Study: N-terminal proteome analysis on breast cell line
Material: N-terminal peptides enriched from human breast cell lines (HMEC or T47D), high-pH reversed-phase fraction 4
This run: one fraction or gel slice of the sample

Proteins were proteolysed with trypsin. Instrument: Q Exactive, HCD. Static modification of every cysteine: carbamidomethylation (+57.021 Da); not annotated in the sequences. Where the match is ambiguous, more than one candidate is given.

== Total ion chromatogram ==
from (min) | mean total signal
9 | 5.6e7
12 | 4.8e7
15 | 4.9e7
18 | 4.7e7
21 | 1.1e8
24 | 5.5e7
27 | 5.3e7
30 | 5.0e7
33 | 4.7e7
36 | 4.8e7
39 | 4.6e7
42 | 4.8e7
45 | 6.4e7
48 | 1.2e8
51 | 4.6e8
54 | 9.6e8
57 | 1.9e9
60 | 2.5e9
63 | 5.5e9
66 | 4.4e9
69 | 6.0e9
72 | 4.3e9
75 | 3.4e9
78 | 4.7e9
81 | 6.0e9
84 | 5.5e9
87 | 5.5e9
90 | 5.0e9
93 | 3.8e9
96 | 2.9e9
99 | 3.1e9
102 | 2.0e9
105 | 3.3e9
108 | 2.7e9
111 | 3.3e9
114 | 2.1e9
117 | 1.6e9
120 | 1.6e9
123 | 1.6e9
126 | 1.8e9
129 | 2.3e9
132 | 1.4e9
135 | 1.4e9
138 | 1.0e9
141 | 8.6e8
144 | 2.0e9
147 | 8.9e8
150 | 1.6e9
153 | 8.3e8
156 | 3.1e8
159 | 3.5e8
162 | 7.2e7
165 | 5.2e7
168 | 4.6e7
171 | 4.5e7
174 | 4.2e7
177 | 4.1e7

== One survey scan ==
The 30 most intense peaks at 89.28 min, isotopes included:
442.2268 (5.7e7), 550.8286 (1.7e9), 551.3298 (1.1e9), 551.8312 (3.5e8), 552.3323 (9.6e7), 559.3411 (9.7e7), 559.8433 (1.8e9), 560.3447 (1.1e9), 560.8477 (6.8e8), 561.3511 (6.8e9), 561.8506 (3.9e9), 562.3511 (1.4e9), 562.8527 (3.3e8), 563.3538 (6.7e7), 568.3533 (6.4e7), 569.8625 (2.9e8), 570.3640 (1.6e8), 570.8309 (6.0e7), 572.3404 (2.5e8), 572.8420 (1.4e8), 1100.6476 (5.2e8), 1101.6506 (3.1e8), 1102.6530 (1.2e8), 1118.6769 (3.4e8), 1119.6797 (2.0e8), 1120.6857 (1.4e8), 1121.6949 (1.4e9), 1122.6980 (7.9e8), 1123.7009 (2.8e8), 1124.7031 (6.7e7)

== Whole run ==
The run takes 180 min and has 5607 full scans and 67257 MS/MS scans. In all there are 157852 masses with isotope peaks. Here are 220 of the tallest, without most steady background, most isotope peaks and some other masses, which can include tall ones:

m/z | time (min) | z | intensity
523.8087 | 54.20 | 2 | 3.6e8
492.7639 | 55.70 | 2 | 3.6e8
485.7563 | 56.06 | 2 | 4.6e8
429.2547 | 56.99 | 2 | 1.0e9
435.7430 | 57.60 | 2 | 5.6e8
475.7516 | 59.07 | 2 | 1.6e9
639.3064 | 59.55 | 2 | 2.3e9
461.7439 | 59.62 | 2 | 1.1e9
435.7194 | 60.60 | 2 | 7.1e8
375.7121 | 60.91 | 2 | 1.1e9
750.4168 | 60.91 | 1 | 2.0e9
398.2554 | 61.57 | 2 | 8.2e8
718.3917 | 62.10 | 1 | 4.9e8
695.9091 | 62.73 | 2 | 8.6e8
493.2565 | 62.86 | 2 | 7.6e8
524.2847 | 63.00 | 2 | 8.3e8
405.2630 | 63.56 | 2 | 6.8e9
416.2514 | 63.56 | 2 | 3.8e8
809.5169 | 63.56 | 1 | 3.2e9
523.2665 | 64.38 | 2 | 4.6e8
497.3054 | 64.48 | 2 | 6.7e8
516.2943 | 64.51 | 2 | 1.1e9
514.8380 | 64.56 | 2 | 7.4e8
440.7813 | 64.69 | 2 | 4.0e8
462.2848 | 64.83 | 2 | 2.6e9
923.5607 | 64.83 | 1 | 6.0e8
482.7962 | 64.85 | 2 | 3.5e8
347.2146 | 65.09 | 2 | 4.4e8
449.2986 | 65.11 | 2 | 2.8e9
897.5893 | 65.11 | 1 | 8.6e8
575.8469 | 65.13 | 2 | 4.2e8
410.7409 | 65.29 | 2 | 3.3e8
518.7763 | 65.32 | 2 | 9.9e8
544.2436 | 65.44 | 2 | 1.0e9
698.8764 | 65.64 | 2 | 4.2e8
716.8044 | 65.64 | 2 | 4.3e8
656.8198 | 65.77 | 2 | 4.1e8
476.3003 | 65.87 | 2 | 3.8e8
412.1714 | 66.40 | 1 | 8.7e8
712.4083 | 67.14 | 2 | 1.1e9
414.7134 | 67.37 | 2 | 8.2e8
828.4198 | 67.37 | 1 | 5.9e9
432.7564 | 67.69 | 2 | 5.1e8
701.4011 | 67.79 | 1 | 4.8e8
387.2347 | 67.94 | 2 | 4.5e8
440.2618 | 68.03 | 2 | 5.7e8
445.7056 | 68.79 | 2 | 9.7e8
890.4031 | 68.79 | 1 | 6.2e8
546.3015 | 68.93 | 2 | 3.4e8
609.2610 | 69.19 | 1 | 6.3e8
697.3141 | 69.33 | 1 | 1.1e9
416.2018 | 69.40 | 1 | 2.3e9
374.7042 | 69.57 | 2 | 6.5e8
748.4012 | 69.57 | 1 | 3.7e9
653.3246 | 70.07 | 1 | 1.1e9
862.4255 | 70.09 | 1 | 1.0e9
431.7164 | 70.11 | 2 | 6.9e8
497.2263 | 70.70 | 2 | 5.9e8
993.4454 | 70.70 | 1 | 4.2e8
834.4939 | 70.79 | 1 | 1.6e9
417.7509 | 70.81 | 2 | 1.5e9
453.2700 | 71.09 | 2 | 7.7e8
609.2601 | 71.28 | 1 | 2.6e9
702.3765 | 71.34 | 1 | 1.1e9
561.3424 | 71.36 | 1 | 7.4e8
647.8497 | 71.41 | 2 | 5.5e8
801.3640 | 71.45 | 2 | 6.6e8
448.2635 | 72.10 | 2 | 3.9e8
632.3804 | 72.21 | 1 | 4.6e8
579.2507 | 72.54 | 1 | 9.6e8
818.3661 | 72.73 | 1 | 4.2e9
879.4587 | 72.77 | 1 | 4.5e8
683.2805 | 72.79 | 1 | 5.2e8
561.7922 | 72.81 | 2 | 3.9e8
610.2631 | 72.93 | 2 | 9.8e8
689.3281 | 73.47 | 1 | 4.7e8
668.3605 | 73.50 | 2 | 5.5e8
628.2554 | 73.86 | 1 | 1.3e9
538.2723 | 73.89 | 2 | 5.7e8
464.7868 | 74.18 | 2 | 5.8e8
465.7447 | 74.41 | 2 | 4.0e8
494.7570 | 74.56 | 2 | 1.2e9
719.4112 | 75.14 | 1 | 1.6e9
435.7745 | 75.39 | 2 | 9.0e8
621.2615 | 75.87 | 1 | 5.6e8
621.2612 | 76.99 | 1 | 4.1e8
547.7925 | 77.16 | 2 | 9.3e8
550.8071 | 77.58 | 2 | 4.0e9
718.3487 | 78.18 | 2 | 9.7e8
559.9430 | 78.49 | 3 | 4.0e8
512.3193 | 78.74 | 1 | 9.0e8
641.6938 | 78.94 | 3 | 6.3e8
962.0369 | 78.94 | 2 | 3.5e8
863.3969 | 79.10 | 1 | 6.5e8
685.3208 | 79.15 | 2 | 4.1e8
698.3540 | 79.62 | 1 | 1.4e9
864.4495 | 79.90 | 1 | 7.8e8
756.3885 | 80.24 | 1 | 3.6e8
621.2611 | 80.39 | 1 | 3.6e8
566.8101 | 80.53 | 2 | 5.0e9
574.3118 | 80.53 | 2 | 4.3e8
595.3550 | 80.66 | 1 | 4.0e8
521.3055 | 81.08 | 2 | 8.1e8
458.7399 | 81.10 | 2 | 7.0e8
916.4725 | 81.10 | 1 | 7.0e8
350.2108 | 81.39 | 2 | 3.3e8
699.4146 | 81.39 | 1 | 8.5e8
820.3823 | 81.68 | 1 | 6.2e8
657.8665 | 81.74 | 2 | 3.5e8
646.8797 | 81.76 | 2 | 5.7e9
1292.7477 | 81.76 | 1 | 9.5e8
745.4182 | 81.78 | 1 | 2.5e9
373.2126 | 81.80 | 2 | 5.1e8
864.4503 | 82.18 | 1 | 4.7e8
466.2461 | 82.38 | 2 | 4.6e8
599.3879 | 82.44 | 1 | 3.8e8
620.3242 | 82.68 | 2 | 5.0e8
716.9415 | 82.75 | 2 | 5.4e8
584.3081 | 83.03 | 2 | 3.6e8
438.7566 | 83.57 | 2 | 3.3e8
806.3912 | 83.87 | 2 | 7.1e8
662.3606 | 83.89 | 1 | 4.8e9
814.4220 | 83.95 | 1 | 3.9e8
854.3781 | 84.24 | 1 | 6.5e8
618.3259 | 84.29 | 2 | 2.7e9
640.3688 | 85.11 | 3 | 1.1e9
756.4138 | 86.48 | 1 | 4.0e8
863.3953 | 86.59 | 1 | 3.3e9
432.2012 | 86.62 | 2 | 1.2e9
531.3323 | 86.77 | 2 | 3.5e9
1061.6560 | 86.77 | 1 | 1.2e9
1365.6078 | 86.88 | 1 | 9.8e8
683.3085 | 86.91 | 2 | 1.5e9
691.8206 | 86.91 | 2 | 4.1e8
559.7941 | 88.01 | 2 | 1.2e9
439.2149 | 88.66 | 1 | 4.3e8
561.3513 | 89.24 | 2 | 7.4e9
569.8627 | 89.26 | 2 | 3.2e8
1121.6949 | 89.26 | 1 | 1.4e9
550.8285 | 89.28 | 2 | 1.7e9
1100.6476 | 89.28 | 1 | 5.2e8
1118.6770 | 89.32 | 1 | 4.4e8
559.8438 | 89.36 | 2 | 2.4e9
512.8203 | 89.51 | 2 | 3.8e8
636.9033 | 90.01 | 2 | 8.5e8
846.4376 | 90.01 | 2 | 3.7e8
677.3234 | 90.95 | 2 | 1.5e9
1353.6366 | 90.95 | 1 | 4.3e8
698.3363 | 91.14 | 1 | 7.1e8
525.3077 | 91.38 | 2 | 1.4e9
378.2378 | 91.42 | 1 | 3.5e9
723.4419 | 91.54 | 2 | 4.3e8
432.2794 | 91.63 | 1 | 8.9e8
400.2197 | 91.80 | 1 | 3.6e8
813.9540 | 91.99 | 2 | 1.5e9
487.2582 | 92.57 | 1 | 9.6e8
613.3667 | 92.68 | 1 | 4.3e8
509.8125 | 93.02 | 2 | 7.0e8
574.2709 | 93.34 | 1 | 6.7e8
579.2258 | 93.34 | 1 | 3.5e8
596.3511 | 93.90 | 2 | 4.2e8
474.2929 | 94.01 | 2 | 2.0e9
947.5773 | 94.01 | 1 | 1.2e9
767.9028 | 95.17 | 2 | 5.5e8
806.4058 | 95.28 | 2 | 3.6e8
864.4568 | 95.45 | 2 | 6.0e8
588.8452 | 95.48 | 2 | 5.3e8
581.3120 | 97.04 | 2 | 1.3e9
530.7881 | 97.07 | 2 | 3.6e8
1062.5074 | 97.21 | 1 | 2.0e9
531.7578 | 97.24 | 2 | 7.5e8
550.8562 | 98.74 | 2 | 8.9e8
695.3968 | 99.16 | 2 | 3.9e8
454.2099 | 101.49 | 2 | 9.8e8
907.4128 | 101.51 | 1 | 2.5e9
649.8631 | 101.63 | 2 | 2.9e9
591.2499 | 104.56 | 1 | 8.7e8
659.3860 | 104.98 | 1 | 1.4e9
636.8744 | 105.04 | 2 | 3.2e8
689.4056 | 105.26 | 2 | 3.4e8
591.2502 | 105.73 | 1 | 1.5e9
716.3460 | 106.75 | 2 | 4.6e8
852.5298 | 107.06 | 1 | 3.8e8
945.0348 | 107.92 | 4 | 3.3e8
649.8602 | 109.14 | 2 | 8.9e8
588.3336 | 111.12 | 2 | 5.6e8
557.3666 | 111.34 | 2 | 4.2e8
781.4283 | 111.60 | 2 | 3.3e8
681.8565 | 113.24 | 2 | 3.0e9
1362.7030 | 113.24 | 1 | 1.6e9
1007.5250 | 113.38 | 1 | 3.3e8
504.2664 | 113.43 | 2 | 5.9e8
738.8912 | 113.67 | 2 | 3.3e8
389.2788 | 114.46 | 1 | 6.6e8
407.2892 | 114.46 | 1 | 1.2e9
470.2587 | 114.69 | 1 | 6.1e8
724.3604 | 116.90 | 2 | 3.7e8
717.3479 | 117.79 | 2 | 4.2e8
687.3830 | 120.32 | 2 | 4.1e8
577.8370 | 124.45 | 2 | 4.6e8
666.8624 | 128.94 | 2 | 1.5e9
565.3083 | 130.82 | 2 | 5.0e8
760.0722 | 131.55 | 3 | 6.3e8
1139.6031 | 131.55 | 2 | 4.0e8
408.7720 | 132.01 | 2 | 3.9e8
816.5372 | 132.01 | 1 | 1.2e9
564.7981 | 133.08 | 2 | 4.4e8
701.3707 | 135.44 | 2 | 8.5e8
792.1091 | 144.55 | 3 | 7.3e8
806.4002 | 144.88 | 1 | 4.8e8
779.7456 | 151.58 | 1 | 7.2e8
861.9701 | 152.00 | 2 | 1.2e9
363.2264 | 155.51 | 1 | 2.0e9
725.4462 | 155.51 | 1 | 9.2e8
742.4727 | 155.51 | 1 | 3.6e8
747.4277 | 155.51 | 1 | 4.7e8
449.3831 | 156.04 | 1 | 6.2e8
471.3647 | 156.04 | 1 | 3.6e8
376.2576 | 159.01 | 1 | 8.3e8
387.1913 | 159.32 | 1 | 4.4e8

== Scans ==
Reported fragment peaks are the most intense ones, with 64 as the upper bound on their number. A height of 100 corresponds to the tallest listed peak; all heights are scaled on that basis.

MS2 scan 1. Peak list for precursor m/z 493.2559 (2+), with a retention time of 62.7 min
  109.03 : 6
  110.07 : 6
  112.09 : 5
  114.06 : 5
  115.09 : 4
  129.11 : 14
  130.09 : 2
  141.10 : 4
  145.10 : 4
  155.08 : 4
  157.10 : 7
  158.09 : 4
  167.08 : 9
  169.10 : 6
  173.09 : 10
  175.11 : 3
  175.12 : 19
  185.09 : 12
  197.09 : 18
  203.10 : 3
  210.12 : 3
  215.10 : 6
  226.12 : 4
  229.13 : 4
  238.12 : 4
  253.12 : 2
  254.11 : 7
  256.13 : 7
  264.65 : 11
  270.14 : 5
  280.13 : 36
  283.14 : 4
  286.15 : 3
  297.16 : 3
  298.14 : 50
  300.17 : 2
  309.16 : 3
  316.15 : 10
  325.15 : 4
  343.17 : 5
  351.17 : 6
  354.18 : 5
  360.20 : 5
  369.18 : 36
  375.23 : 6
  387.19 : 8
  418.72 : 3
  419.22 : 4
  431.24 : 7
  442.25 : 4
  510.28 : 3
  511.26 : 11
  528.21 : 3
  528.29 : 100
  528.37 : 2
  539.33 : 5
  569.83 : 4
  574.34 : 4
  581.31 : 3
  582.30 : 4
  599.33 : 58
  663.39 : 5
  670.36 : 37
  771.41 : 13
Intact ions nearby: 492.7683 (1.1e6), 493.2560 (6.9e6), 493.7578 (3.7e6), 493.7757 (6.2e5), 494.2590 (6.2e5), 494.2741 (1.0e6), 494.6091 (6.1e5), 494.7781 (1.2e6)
Peak assignments:
y1 +R 175.12
y4 +GGA 360.20
y5 +A 431.24
y6 +P 528.29
y6++ 264.65
y7 +A 599.33
y7++ 300.17
y8 +A 670.36
y9 +T 771.41
b1 +[+42.0106]-A 114.06
b2 +T 215.10
b3 +T 316.15
b4 +A 387.19
y1-NH3 158.09
y2-NH3 229.13
y3-NH3 286.15
y4-NH3 343.17
y6-NH3 511.26
y7-NH3 582.30
b2-H2O 197.09
b3-H2O 298.14
b4-H2O 369.18
AP-CO internal 141.10
TA-CO internal 145.10
TA-H2O internal 155.08
AP internal 169.10
TA internal 173.09
TT-CO internal 175.11
TT-H2O internal 185.09
TT internal 203.10
PAG internal 226.12
PAGG internal 283.14
APAG internal 297.16
PAGGA internal 354.18
Imm-R-NH3 112.09
Top hit: [+42.0106]-ATTAAPAGGAR (0.99)
Source protein: Protein YIPF3 (YIPF3, Q9GZM5)

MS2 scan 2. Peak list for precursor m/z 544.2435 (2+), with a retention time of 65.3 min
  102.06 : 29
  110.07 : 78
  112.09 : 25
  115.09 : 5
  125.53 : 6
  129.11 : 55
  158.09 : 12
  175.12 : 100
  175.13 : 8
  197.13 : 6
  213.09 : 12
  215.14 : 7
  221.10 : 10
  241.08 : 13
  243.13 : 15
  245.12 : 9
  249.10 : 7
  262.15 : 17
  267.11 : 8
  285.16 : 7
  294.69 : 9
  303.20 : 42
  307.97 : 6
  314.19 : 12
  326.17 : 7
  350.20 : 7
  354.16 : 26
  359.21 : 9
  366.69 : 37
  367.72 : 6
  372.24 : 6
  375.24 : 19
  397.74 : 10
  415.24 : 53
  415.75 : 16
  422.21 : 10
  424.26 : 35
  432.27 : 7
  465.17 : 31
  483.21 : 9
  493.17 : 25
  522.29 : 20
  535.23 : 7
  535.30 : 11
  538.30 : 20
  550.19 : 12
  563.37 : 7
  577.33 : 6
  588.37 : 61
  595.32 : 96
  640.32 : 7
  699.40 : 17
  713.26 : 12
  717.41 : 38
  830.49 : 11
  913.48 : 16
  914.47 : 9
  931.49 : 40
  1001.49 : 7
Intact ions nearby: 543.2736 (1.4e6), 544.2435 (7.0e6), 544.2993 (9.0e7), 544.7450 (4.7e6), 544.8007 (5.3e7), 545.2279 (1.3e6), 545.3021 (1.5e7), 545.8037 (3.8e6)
Peak assignments:
y1 +R 175.12
y2 +S 262.15
y3 +I 375.24
y4 +Y 538.30
y5 +G 595.32
y6++ +H 366.69
b4 493.17
b5 +G 550.19
b6 +Y 713.26
y1-NH3 158.09
y2-NH3 245.12
y7-H2O++ 422.21
a4 465.17
Imm-E 102.06
Imm-H 110.07
Imm-R-NH3 112.09
Top hit: [-17.0265]-QDEHGYISR (0.98)
Source protein: Heat shock protein beta-1 (HSPB1, P04792)

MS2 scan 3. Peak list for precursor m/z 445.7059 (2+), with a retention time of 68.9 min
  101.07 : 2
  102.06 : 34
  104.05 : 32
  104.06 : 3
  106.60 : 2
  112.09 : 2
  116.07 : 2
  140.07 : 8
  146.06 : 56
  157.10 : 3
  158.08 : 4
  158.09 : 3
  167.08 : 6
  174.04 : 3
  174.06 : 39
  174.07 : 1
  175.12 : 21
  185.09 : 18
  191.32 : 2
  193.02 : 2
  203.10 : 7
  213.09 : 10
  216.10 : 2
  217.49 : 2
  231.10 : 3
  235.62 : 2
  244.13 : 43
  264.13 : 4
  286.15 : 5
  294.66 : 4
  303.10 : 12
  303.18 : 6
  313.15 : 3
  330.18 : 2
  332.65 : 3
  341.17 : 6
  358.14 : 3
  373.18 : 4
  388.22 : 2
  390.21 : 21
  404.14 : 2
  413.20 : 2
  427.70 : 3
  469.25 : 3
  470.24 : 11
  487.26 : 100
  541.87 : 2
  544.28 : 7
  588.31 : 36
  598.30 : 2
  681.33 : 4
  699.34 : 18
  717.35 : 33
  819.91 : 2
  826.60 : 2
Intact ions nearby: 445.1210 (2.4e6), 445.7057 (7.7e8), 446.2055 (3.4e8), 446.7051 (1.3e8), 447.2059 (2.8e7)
Peak assignments:
y1 +R 175.12
y2 +Q 303.18
y3 +S 390.21
y4 +P 487.26
y4++ 244.13
y5 +T 588.31
y5++ 294.66
y6 +E 717.35
b1 +[+42.0106]-M 174.06
b2 +E 303.10
y1-NH3 158.09
y2-NH3 286.15
y3-NH3 373.18
y4-H2O 469.25
y4-NH3 470.24
y4-NH3++ 235.62
y6-H2O 699.34
a1 146.06
PS-CO internal 157.10
PS-H2O internal 167.08
PS internal 185.09
ET-CO internal 203.10
ET-H2O internal 213.09
SQ internal 216.10
ET internal 231.10
PSQ internal 313.15
Imm-Q 101.07
Imm-E 102.06
Imm-M 104.05
Imm-R-NH3 112.09
Top hit: [+42.0106]-METPSQR (0.99)
Source protein: Prelamin-A/C (LMNA, P02545)

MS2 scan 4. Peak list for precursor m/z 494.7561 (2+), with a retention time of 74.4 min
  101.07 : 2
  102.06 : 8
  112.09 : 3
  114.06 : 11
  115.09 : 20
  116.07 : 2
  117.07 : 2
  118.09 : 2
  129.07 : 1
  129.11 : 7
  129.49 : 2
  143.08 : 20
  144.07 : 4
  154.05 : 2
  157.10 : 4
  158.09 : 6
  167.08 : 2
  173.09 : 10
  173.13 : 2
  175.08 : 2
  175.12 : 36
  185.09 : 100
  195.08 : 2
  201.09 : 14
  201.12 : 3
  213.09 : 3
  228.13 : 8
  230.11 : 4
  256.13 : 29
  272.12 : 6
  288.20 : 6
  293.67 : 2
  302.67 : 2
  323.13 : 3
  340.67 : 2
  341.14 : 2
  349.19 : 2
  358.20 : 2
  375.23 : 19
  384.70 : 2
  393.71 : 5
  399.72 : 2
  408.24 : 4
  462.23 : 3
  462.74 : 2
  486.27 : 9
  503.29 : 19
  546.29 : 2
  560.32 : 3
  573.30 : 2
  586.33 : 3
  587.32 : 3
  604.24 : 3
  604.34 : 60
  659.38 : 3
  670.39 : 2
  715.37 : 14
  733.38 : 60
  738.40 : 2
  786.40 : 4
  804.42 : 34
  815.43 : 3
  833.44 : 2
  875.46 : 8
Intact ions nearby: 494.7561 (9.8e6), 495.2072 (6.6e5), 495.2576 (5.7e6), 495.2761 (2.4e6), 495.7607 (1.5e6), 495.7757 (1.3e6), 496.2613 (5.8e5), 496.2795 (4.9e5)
Peak assignments:
y1 +R 175.12
y2 +L 288.20
y3 +S 375.23
y4 +Q 503.29
y5 +T 604.34
y5++ 302.67
y6 +E 733.38
y7 +A 804.42
y8 +A 875.46
b1 +[+42.0106]-A 114.06
b2 +A 185.09
b3 +A 256.13
y1-NH3 158.09
y4-NH3 486.27
y5-H2O 586.33
y5-NH3 587.32
y5-H2O++ 293.67
y6-H2O 715.37
y7-H2O 786.40
y7-H2O++ 393.71
b2-H2O 167.08
a2 157.10
a3 228.13
AA-CO internal 115.09
AA internal 143.08
AE-CO internal 173.09
SL-CO internal 173.13
AE internal 201.09
SL internal 201.12
TQ internal 230.11
AAE internal 272.12
Imm-Q 101.07
Imm-E 102.06
Imm-R-NH3 112.09
Top hit: [+42.0106]-AAAETQSLR (0.99)
Source protein: Serine/threonine-protein kinase PRP4 homolog (PRP4K, Q13523)

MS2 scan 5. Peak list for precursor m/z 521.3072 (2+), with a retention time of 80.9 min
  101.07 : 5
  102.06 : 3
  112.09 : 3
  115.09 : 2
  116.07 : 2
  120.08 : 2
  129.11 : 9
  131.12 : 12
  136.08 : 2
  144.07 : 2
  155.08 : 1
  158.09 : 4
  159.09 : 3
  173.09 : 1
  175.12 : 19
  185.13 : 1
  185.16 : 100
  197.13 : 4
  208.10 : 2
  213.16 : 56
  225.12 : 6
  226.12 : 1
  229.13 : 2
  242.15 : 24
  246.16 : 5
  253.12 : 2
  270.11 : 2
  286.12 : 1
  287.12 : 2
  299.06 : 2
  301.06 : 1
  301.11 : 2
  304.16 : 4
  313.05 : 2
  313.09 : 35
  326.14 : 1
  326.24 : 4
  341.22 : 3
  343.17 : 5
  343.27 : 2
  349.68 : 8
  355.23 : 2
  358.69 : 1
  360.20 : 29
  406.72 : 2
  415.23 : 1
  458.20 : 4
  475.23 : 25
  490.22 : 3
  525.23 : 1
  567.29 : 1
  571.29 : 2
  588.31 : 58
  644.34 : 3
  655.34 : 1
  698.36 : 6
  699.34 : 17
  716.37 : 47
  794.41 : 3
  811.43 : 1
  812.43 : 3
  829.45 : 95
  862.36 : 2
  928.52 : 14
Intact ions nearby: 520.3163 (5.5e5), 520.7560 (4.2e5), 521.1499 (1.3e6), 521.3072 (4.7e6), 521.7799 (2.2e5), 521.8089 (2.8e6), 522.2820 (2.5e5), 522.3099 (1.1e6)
Peak assignments:
y1 +R 175.12
y2 +A 246.16
y3 +N 360.20
y4 +D 475.23
y5 +I 588.31
y6 +Q 716.37
y6++ 358.69
y7 +L 829.45
y7++ 415.23
y8 +V 928.52
b2 +IV 213.16
b3 +L 326.24
y1-NH3 158.09
y2-NH3 229.13
y3-NH3 343.17
y4-NH3 458.20
y5-NH3 571.29
y6-H2O 698.36
y6-NH3 699.34
y6-H2O++ 349.68
y7-NH3 812.43
y7-NH3++ 406.72
a2 185.16
LQ internal 242.15
DNA internal 301.11
VLQ internal 341.22
LQI internal 355.23
Imm-Q 101.07
Imm-R-NH3 112.09
Top hit: IVLQIDNAR (0.99)
Source protein: Keratin, type I cytoskeletal 19 (KRT19, P08727) (or a close relative)

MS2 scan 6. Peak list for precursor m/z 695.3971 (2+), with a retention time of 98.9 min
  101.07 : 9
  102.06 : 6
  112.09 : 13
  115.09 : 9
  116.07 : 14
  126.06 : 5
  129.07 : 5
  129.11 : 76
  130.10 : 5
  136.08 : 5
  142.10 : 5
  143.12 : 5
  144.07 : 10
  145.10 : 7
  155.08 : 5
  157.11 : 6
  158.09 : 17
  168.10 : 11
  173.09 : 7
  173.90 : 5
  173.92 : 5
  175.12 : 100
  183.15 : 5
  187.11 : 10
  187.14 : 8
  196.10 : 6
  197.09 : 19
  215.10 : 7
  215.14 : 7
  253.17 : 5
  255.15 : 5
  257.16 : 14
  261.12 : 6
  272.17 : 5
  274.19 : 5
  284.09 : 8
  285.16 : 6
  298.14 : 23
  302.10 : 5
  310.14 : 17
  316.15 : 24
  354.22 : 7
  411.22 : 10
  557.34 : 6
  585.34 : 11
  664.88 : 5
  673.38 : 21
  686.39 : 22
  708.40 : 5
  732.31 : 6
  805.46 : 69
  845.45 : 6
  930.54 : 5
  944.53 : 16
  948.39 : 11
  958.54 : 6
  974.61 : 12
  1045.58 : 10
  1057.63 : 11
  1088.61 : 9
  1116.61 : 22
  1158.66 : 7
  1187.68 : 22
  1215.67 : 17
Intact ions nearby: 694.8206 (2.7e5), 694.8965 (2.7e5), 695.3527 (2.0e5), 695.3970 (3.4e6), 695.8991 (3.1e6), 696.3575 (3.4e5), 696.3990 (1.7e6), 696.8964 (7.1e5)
Peak assignments:
y1 +R 175.12
y2 +V 274.19
y6 708.40
y7 +P 805.46
b1 +[+42.0106]-T 144.07
b2 +A 215.10
b3 +T 316.15
b5 +LR 585.34
b7 +PY 845.45
b8 +L 958.54
b9 +S 1045.58
b10 +A 1116.61
b11 +V 1215.67
y1-H2O 157.11
y1-NH3 158.09
y2-NH3 257.16
y8-NH3 944.53
y10-NH3 1158.66
b2-H2O 197.09
b3-H2O 298.14
b4-H2O 411.22
a1 116.07
a2 187.11
a5 557.34
a8 930.54
a10 1088.61
a11 1187.68
precursor-H2O++ 686.39
AT-CO internal 145.10
AT-H2O internal 155.08
AT internal 173.09
TL-CO internal 187.14
TL internal 215.14
PY internal 261.12
Imm-R-NH3 112.09
Imm-Y 136.08
Top hit: [+42.0106]-TATLRPYLSAVR (0.99)
Source protein: Actin-related protein 2/3 complex subunit 4 (ARPC4, P59998)

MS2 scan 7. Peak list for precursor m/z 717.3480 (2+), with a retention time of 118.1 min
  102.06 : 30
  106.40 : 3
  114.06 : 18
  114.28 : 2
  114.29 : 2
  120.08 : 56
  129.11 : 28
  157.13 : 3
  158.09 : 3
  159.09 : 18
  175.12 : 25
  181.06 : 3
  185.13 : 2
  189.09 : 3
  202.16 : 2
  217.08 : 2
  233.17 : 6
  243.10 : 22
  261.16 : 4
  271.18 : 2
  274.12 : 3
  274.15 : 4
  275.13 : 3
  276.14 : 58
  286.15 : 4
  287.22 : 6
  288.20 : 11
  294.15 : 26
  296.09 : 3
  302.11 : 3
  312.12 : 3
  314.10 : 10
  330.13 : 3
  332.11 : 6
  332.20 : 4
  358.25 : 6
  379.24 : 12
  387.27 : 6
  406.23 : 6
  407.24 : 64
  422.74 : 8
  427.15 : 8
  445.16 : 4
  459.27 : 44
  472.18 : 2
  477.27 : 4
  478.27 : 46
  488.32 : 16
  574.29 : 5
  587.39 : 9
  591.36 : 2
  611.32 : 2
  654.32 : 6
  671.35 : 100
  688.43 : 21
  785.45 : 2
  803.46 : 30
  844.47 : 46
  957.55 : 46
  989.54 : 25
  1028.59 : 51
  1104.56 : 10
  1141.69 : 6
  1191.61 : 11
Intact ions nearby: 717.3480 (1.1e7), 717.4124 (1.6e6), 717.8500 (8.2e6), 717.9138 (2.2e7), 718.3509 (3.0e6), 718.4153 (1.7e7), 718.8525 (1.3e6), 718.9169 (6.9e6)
Peak assignments:
y1 +R 175.12
y2 +L 288.20
y3 +V 387.27
y4 +T 488.32
y5 +V 587.39
y6 +T 688.43
y7 +D 803.46
y8 +W 989.54
y9 +D 1104.56
y10 +S 1191.61
b1 +[+42.0106]-A 114.06
b2 +E 243.10
b3 +S 330.13
b4 +D 445.16
y1-NH3 158.09
y2-NH3 271.18
y7-H2O 785.45
b3-H2O 312.12
b4-H2O 427.15
ESD-H2O internal 314.10
ESD internal 332.11
Imm-E 102.06
Imm-W 159.09
Top hit: [+42.0106]-AESDWDTVTVLR (0.99)
Source protein: Endothelial differentiation-related factor 1 (EDF1, O60869)

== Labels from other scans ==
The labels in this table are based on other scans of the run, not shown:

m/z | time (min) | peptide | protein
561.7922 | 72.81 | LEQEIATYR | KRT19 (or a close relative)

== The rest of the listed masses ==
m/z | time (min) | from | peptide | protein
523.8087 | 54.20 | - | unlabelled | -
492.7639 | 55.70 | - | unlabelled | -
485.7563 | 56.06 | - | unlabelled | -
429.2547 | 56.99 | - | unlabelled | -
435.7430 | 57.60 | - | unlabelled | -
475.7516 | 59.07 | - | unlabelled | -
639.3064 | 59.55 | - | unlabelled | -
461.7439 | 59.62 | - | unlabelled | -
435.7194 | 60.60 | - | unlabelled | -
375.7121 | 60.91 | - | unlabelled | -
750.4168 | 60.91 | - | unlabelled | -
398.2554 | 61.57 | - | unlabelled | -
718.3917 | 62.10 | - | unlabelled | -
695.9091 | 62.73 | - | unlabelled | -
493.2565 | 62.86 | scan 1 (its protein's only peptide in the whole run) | [+42.0106]-ATTAAPAGGAR | YIPF3 (rests on one peptide)
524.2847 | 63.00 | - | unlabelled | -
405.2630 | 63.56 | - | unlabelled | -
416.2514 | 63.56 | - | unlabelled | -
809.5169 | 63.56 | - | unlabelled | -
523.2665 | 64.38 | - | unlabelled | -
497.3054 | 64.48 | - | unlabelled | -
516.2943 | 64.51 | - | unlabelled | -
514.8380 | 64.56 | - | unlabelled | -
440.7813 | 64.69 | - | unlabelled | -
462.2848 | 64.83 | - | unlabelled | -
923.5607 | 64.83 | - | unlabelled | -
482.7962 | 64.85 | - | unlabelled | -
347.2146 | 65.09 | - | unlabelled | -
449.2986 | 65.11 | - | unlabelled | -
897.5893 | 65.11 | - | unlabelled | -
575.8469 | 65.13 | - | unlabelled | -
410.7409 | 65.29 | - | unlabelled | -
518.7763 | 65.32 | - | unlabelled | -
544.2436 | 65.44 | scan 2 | [-17.0265]-QDEHGYISR | HSPB1
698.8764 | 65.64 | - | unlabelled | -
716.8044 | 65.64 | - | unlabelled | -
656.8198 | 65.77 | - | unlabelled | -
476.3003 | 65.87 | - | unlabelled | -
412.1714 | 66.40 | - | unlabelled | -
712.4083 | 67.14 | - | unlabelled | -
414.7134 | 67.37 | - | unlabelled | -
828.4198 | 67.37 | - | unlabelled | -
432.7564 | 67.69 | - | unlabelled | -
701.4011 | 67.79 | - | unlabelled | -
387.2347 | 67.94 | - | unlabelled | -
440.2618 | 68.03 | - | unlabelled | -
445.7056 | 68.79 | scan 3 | [+42.0106]-METPSQR | LMNA
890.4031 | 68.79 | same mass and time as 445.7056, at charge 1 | [+42.0106]-METPSQR | LMNA
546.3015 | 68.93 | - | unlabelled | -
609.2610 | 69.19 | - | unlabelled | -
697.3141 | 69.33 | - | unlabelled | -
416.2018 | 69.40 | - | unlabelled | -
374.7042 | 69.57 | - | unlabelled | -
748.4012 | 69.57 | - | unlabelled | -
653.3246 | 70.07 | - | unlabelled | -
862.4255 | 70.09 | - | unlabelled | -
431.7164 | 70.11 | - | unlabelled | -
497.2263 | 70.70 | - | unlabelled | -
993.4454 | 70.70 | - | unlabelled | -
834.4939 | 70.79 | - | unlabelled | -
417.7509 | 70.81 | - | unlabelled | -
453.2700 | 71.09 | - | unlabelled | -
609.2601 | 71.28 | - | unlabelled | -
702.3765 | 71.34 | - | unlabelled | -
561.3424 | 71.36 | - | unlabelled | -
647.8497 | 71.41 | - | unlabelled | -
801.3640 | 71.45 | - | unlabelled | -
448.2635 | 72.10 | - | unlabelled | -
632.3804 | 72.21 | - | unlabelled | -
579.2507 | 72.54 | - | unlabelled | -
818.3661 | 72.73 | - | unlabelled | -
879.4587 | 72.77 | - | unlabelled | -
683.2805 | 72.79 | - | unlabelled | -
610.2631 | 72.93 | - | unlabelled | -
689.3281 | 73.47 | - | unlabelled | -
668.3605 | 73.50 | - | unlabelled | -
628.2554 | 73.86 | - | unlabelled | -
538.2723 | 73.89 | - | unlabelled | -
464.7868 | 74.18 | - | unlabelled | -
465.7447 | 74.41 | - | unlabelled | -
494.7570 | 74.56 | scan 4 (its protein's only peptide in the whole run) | [+42.0106]-AAAETQSLR | PRP4K (rests on one peptide)
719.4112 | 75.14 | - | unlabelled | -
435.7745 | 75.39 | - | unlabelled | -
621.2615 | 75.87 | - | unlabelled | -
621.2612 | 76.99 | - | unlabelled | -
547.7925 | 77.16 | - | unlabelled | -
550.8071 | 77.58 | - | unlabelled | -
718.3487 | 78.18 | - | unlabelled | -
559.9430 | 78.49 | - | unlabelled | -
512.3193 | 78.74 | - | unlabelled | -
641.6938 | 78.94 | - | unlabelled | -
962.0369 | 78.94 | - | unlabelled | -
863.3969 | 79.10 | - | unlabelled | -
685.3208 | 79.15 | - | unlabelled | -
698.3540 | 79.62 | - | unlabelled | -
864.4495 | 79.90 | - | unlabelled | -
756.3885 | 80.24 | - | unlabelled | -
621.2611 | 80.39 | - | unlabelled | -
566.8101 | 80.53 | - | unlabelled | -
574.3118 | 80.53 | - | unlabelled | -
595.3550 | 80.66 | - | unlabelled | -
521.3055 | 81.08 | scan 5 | IVLQIDNAR | KRT19 (or a close relative)
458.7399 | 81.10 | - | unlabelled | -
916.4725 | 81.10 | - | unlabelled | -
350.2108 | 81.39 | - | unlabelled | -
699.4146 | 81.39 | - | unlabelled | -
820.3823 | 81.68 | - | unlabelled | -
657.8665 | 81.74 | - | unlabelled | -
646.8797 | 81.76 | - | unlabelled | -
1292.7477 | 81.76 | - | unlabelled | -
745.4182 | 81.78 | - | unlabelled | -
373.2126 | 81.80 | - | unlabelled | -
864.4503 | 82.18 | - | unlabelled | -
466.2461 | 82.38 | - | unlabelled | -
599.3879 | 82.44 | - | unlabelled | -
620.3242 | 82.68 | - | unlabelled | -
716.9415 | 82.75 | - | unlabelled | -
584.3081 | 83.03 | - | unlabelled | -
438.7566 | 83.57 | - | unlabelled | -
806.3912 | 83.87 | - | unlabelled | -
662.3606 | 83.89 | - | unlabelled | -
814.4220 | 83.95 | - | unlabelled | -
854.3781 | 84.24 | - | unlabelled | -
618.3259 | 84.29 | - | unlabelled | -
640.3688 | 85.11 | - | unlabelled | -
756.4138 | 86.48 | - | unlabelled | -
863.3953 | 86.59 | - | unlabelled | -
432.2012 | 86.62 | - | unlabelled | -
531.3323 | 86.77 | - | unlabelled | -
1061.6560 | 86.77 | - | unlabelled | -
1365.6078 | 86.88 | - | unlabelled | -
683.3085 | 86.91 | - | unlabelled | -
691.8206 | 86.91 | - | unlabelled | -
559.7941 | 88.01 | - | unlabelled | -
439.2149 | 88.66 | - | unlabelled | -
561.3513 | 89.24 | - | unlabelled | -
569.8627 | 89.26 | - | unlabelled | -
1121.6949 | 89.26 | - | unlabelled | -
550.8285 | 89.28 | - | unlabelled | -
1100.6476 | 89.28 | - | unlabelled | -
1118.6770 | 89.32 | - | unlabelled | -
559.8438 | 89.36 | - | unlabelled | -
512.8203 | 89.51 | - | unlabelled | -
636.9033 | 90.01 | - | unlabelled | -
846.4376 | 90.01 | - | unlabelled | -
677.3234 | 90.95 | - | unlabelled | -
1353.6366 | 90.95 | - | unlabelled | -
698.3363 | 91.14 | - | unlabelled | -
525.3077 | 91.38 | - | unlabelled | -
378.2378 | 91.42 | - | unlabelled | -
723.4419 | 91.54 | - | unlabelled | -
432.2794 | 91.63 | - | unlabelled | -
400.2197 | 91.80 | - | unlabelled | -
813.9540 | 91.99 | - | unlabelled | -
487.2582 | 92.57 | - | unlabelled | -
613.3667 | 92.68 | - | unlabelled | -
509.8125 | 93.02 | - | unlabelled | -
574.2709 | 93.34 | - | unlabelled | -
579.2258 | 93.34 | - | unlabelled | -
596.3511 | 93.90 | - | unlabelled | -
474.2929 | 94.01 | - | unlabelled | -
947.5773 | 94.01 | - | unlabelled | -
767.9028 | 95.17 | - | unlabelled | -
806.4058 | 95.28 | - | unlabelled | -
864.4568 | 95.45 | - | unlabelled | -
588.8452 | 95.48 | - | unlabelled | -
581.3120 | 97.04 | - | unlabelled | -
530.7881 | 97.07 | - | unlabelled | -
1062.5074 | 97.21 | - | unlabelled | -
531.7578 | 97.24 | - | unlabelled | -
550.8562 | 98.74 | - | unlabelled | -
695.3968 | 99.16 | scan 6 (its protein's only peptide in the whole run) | [+42.0106]-TATLRPYLSAVR | ARPC4 (rests on one peptide)
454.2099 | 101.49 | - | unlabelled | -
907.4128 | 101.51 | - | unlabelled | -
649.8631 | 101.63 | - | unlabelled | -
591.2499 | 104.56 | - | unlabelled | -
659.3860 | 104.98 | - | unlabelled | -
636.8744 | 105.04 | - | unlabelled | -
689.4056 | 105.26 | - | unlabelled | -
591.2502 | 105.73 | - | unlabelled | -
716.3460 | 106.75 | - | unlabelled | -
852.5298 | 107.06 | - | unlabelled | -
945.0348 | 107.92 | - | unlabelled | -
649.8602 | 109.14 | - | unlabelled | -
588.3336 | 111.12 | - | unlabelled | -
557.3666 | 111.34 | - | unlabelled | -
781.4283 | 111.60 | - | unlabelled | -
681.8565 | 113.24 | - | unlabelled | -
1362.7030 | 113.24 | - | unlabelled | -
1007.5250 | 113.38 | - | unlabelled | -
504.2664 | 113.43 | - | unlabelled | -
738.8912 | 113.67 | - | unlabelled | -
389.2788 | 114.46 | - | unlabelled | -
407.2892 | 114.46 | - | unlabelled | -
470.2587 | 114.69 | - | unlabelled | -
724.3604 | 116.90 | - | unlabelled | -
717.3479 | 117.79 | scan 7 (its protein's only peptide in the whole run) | [+42.0106]-AESDWDTVTVLR | EDF1 (rests on one peptide)
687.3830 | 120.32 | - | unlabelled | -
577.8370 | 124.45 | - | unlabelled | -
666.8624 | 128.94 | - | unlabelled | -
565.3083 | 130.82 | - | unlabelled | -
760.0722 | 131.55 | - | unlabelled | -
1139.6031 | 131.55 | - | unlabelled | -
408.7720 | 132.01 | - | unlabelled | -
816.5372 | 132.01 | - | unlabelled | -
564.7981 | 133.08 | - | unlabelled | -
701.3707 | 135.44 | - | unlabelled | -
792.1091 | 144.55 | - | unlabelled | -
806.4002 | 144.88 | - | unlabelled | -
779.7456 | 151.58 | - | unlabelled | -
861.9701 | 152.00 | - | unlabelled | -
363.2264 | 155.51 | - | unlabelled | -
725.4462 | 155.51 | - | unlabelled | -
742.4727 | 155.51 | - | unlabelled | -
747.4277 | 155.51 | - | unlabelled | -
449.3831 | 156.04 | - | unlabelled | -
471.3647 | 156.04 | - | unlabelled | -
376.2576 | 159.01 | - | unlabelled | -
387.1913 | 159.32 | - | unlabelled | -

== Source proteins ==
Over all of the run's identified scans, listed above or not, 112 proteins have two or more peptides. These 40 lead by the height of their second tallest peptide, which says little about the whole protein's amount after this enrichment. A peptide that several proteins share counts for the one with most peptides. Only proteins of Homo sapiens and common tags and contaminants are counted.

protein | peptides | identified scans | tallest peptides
Keratin, type I cytoskeletal 19 (KRT19, P08727) | 18 | 25 | 8.1e8 3.9e8 2.1e7
Transgelin-2 (TAGLN2, P37802) | 3 | 4 | 1.0e8 9.0e7 9.9e6
Plectin (PLEC, Q15149) | 14 | 17 | 1.4e8 7.0e7 5.0e7
Myosin-9 (MYH9, P35579) | 5 | 8 | 7.0e7 7.0e7 4.4e6
Peptidyl-prolyl cis-trans isomerase A (PPIA, P62937) | 4 | 20 | 4.3e8 4.8e7 3.7e7
Actin, cytoplasmic 2 (ACTG1, P63261) | 6 | 8 | 1.9e8 3.6e7 7.4e6
Transmembrane protein 43 (TMEM43, Q9BTV4) | 2 | 2 | 3.9e7 3.5e7
Nuclear mitotic apparatus protein 1 (NUMA1, Q14980) | 5 | 10 | 1.0e8 3.3e7 6.4e6
Prelamin-A/C (LMNA, P02545) | 6 | 9 | 9.7e8 3.1e7 1.7e7
Ubiquitin-like modifier-activating enzyme 1 (UBA1, P22314) | 6 | 8 | 2.2e7 2.2e7 8.4e6
Annexin A2 (ANXA2, P07355) | 5 | 11 | 4.4e8 1.7e7 5.0e6
Heat shock protein beta-1 (HSPB1, P04792) | 3 | 6 | 1.0e9 1.7e7 4.0e6
Heterogeneous nuclear ribonucleoproteins A2/B1 (HNRNPA2B1, P22626) | 9 | 14 | 1.3e8 1.6e7 9.9e6
LIM and SH3 domain protein 1 (LASP1, Q14847) | 3 | 13 | 1.5e7 1.4e7 4.0e6
Eukaryotic translation initiation factor 4H (EIF4H, Q15056) | 2 | 6 | 1.9e8 1.3e7
Desmoplakin (DSP, P15924) | 3 | 3 | 1.3e7 1.1e7 1.1e6
Keratin, type II cytoskeletal 6A (KRT6A, P02538), a common contaminant | 4 | 4 | 1.2e7 9.5e6 2.8e6
Inactive C-alpha-formylglycine-generating enzyme 2 (SUMF2, Q8NBJ7) | 2 | 3 | 1.2e7 9.5e6
Shootin-1 (SHTN1, A0MZ66) | 2 | 2 | 1.5e7 9.4e6
Serine/threonine-protein phosphatase 4 catalytic subunit (PPP4C, P60510) | 3 | 5 | 1.2e7 9.3e6 1.5e6
Vesicle-associated membrane protein 3 (VAMP3, Q15836) | 2 | 3 | 5.4e7 8.5e6
Nucleoprotein TPR (TPR, P12270) | 3 | 4 | 1.2e7 8.2e6 5.9e5
Vinculin (VCL, P18206) | 3 | 3 | 1.3e7 8.1e6 2.6e6
Importin-7 (IPO7, O95373) | 2 | 2 | 6.5e7 8.1e6
Neuroblast differentiation-associated protein AHNAK (AHNAK, Q09666) | 3 | 5 | 1.2e7 7.0e6 1.5e6
Golgin subfamily A member 2 (GOLGA2, Q08379) | 3 | 4 | 1.2e7 6.9e6 3.6e6
Septin-8 (SEPTIN8, Q92599) | 2 | 3 | 2.3e7 6.9e6
Luc7-like protein 3 (LUC7L3, O95232) | 2 | 3 | 4.0e7 6.8e6
Protein disulfide-isomerase A3 (PDIA3, P30101) | 2 | 3 | 1.5e7 6.2e6
Eukaryotic translation initiation factor 4 gamma 1 (EIF4G1, Q04637) | 5 | 7 | 1.5e7 6.1e6 3.2e6
Na(+)/H(+) exchange regulatory cofactor NHE-RF1 (NHERF1, O14745) | 4 | 6 | 9.7e7 6.1e6 4.6e6
2'-5'-oligoadenylate synthase 3 (OAS3, Q9Y6K5) | 2 | 5 | 6.3e6 5.7e6
General vesicular transport factor p115 (USO1, O60763) | 3 | 4 | 9.0e6 5.7e6 5.3e5
Probable ATP-dependent RNA helicase DDX17 (DDX17, Q92841) | 3 | 4 | 1.2e7 5.6e6 2.8e6
Peptidyl-prolyl cis-trans isomerase FKBP4 (FKBP4, Q02790) | 3 | 4 | 1.4e7 5.4e6 1.0e6
U5 small nuclear ribonucleoprotein 200 kDa helicase (SNRNP200, O75643) | 2 | 2 | 1.1e7 5.3e6
Serine/arginine repetitive matrix protein 2 (SRRM2, Q9UQ35) | 3 | 3 | 6.1e6 5.1e6 2.3e6
Transitional endoplasmic reticulum ATPase (VCP, P55072) | 2 | 4 | 5.5e6 4.9e6
Ubiquitin-conjugating enzyme E2 G1 (UBE2G1, P62253) | 2 | 2 | 3.8e7 4.7e6
Heterogeneous nuclear ribonucleoprotein H3 (HNRNPH3, P31942) | 3 | 3 | 8.7e6 4.5e6 4.4e5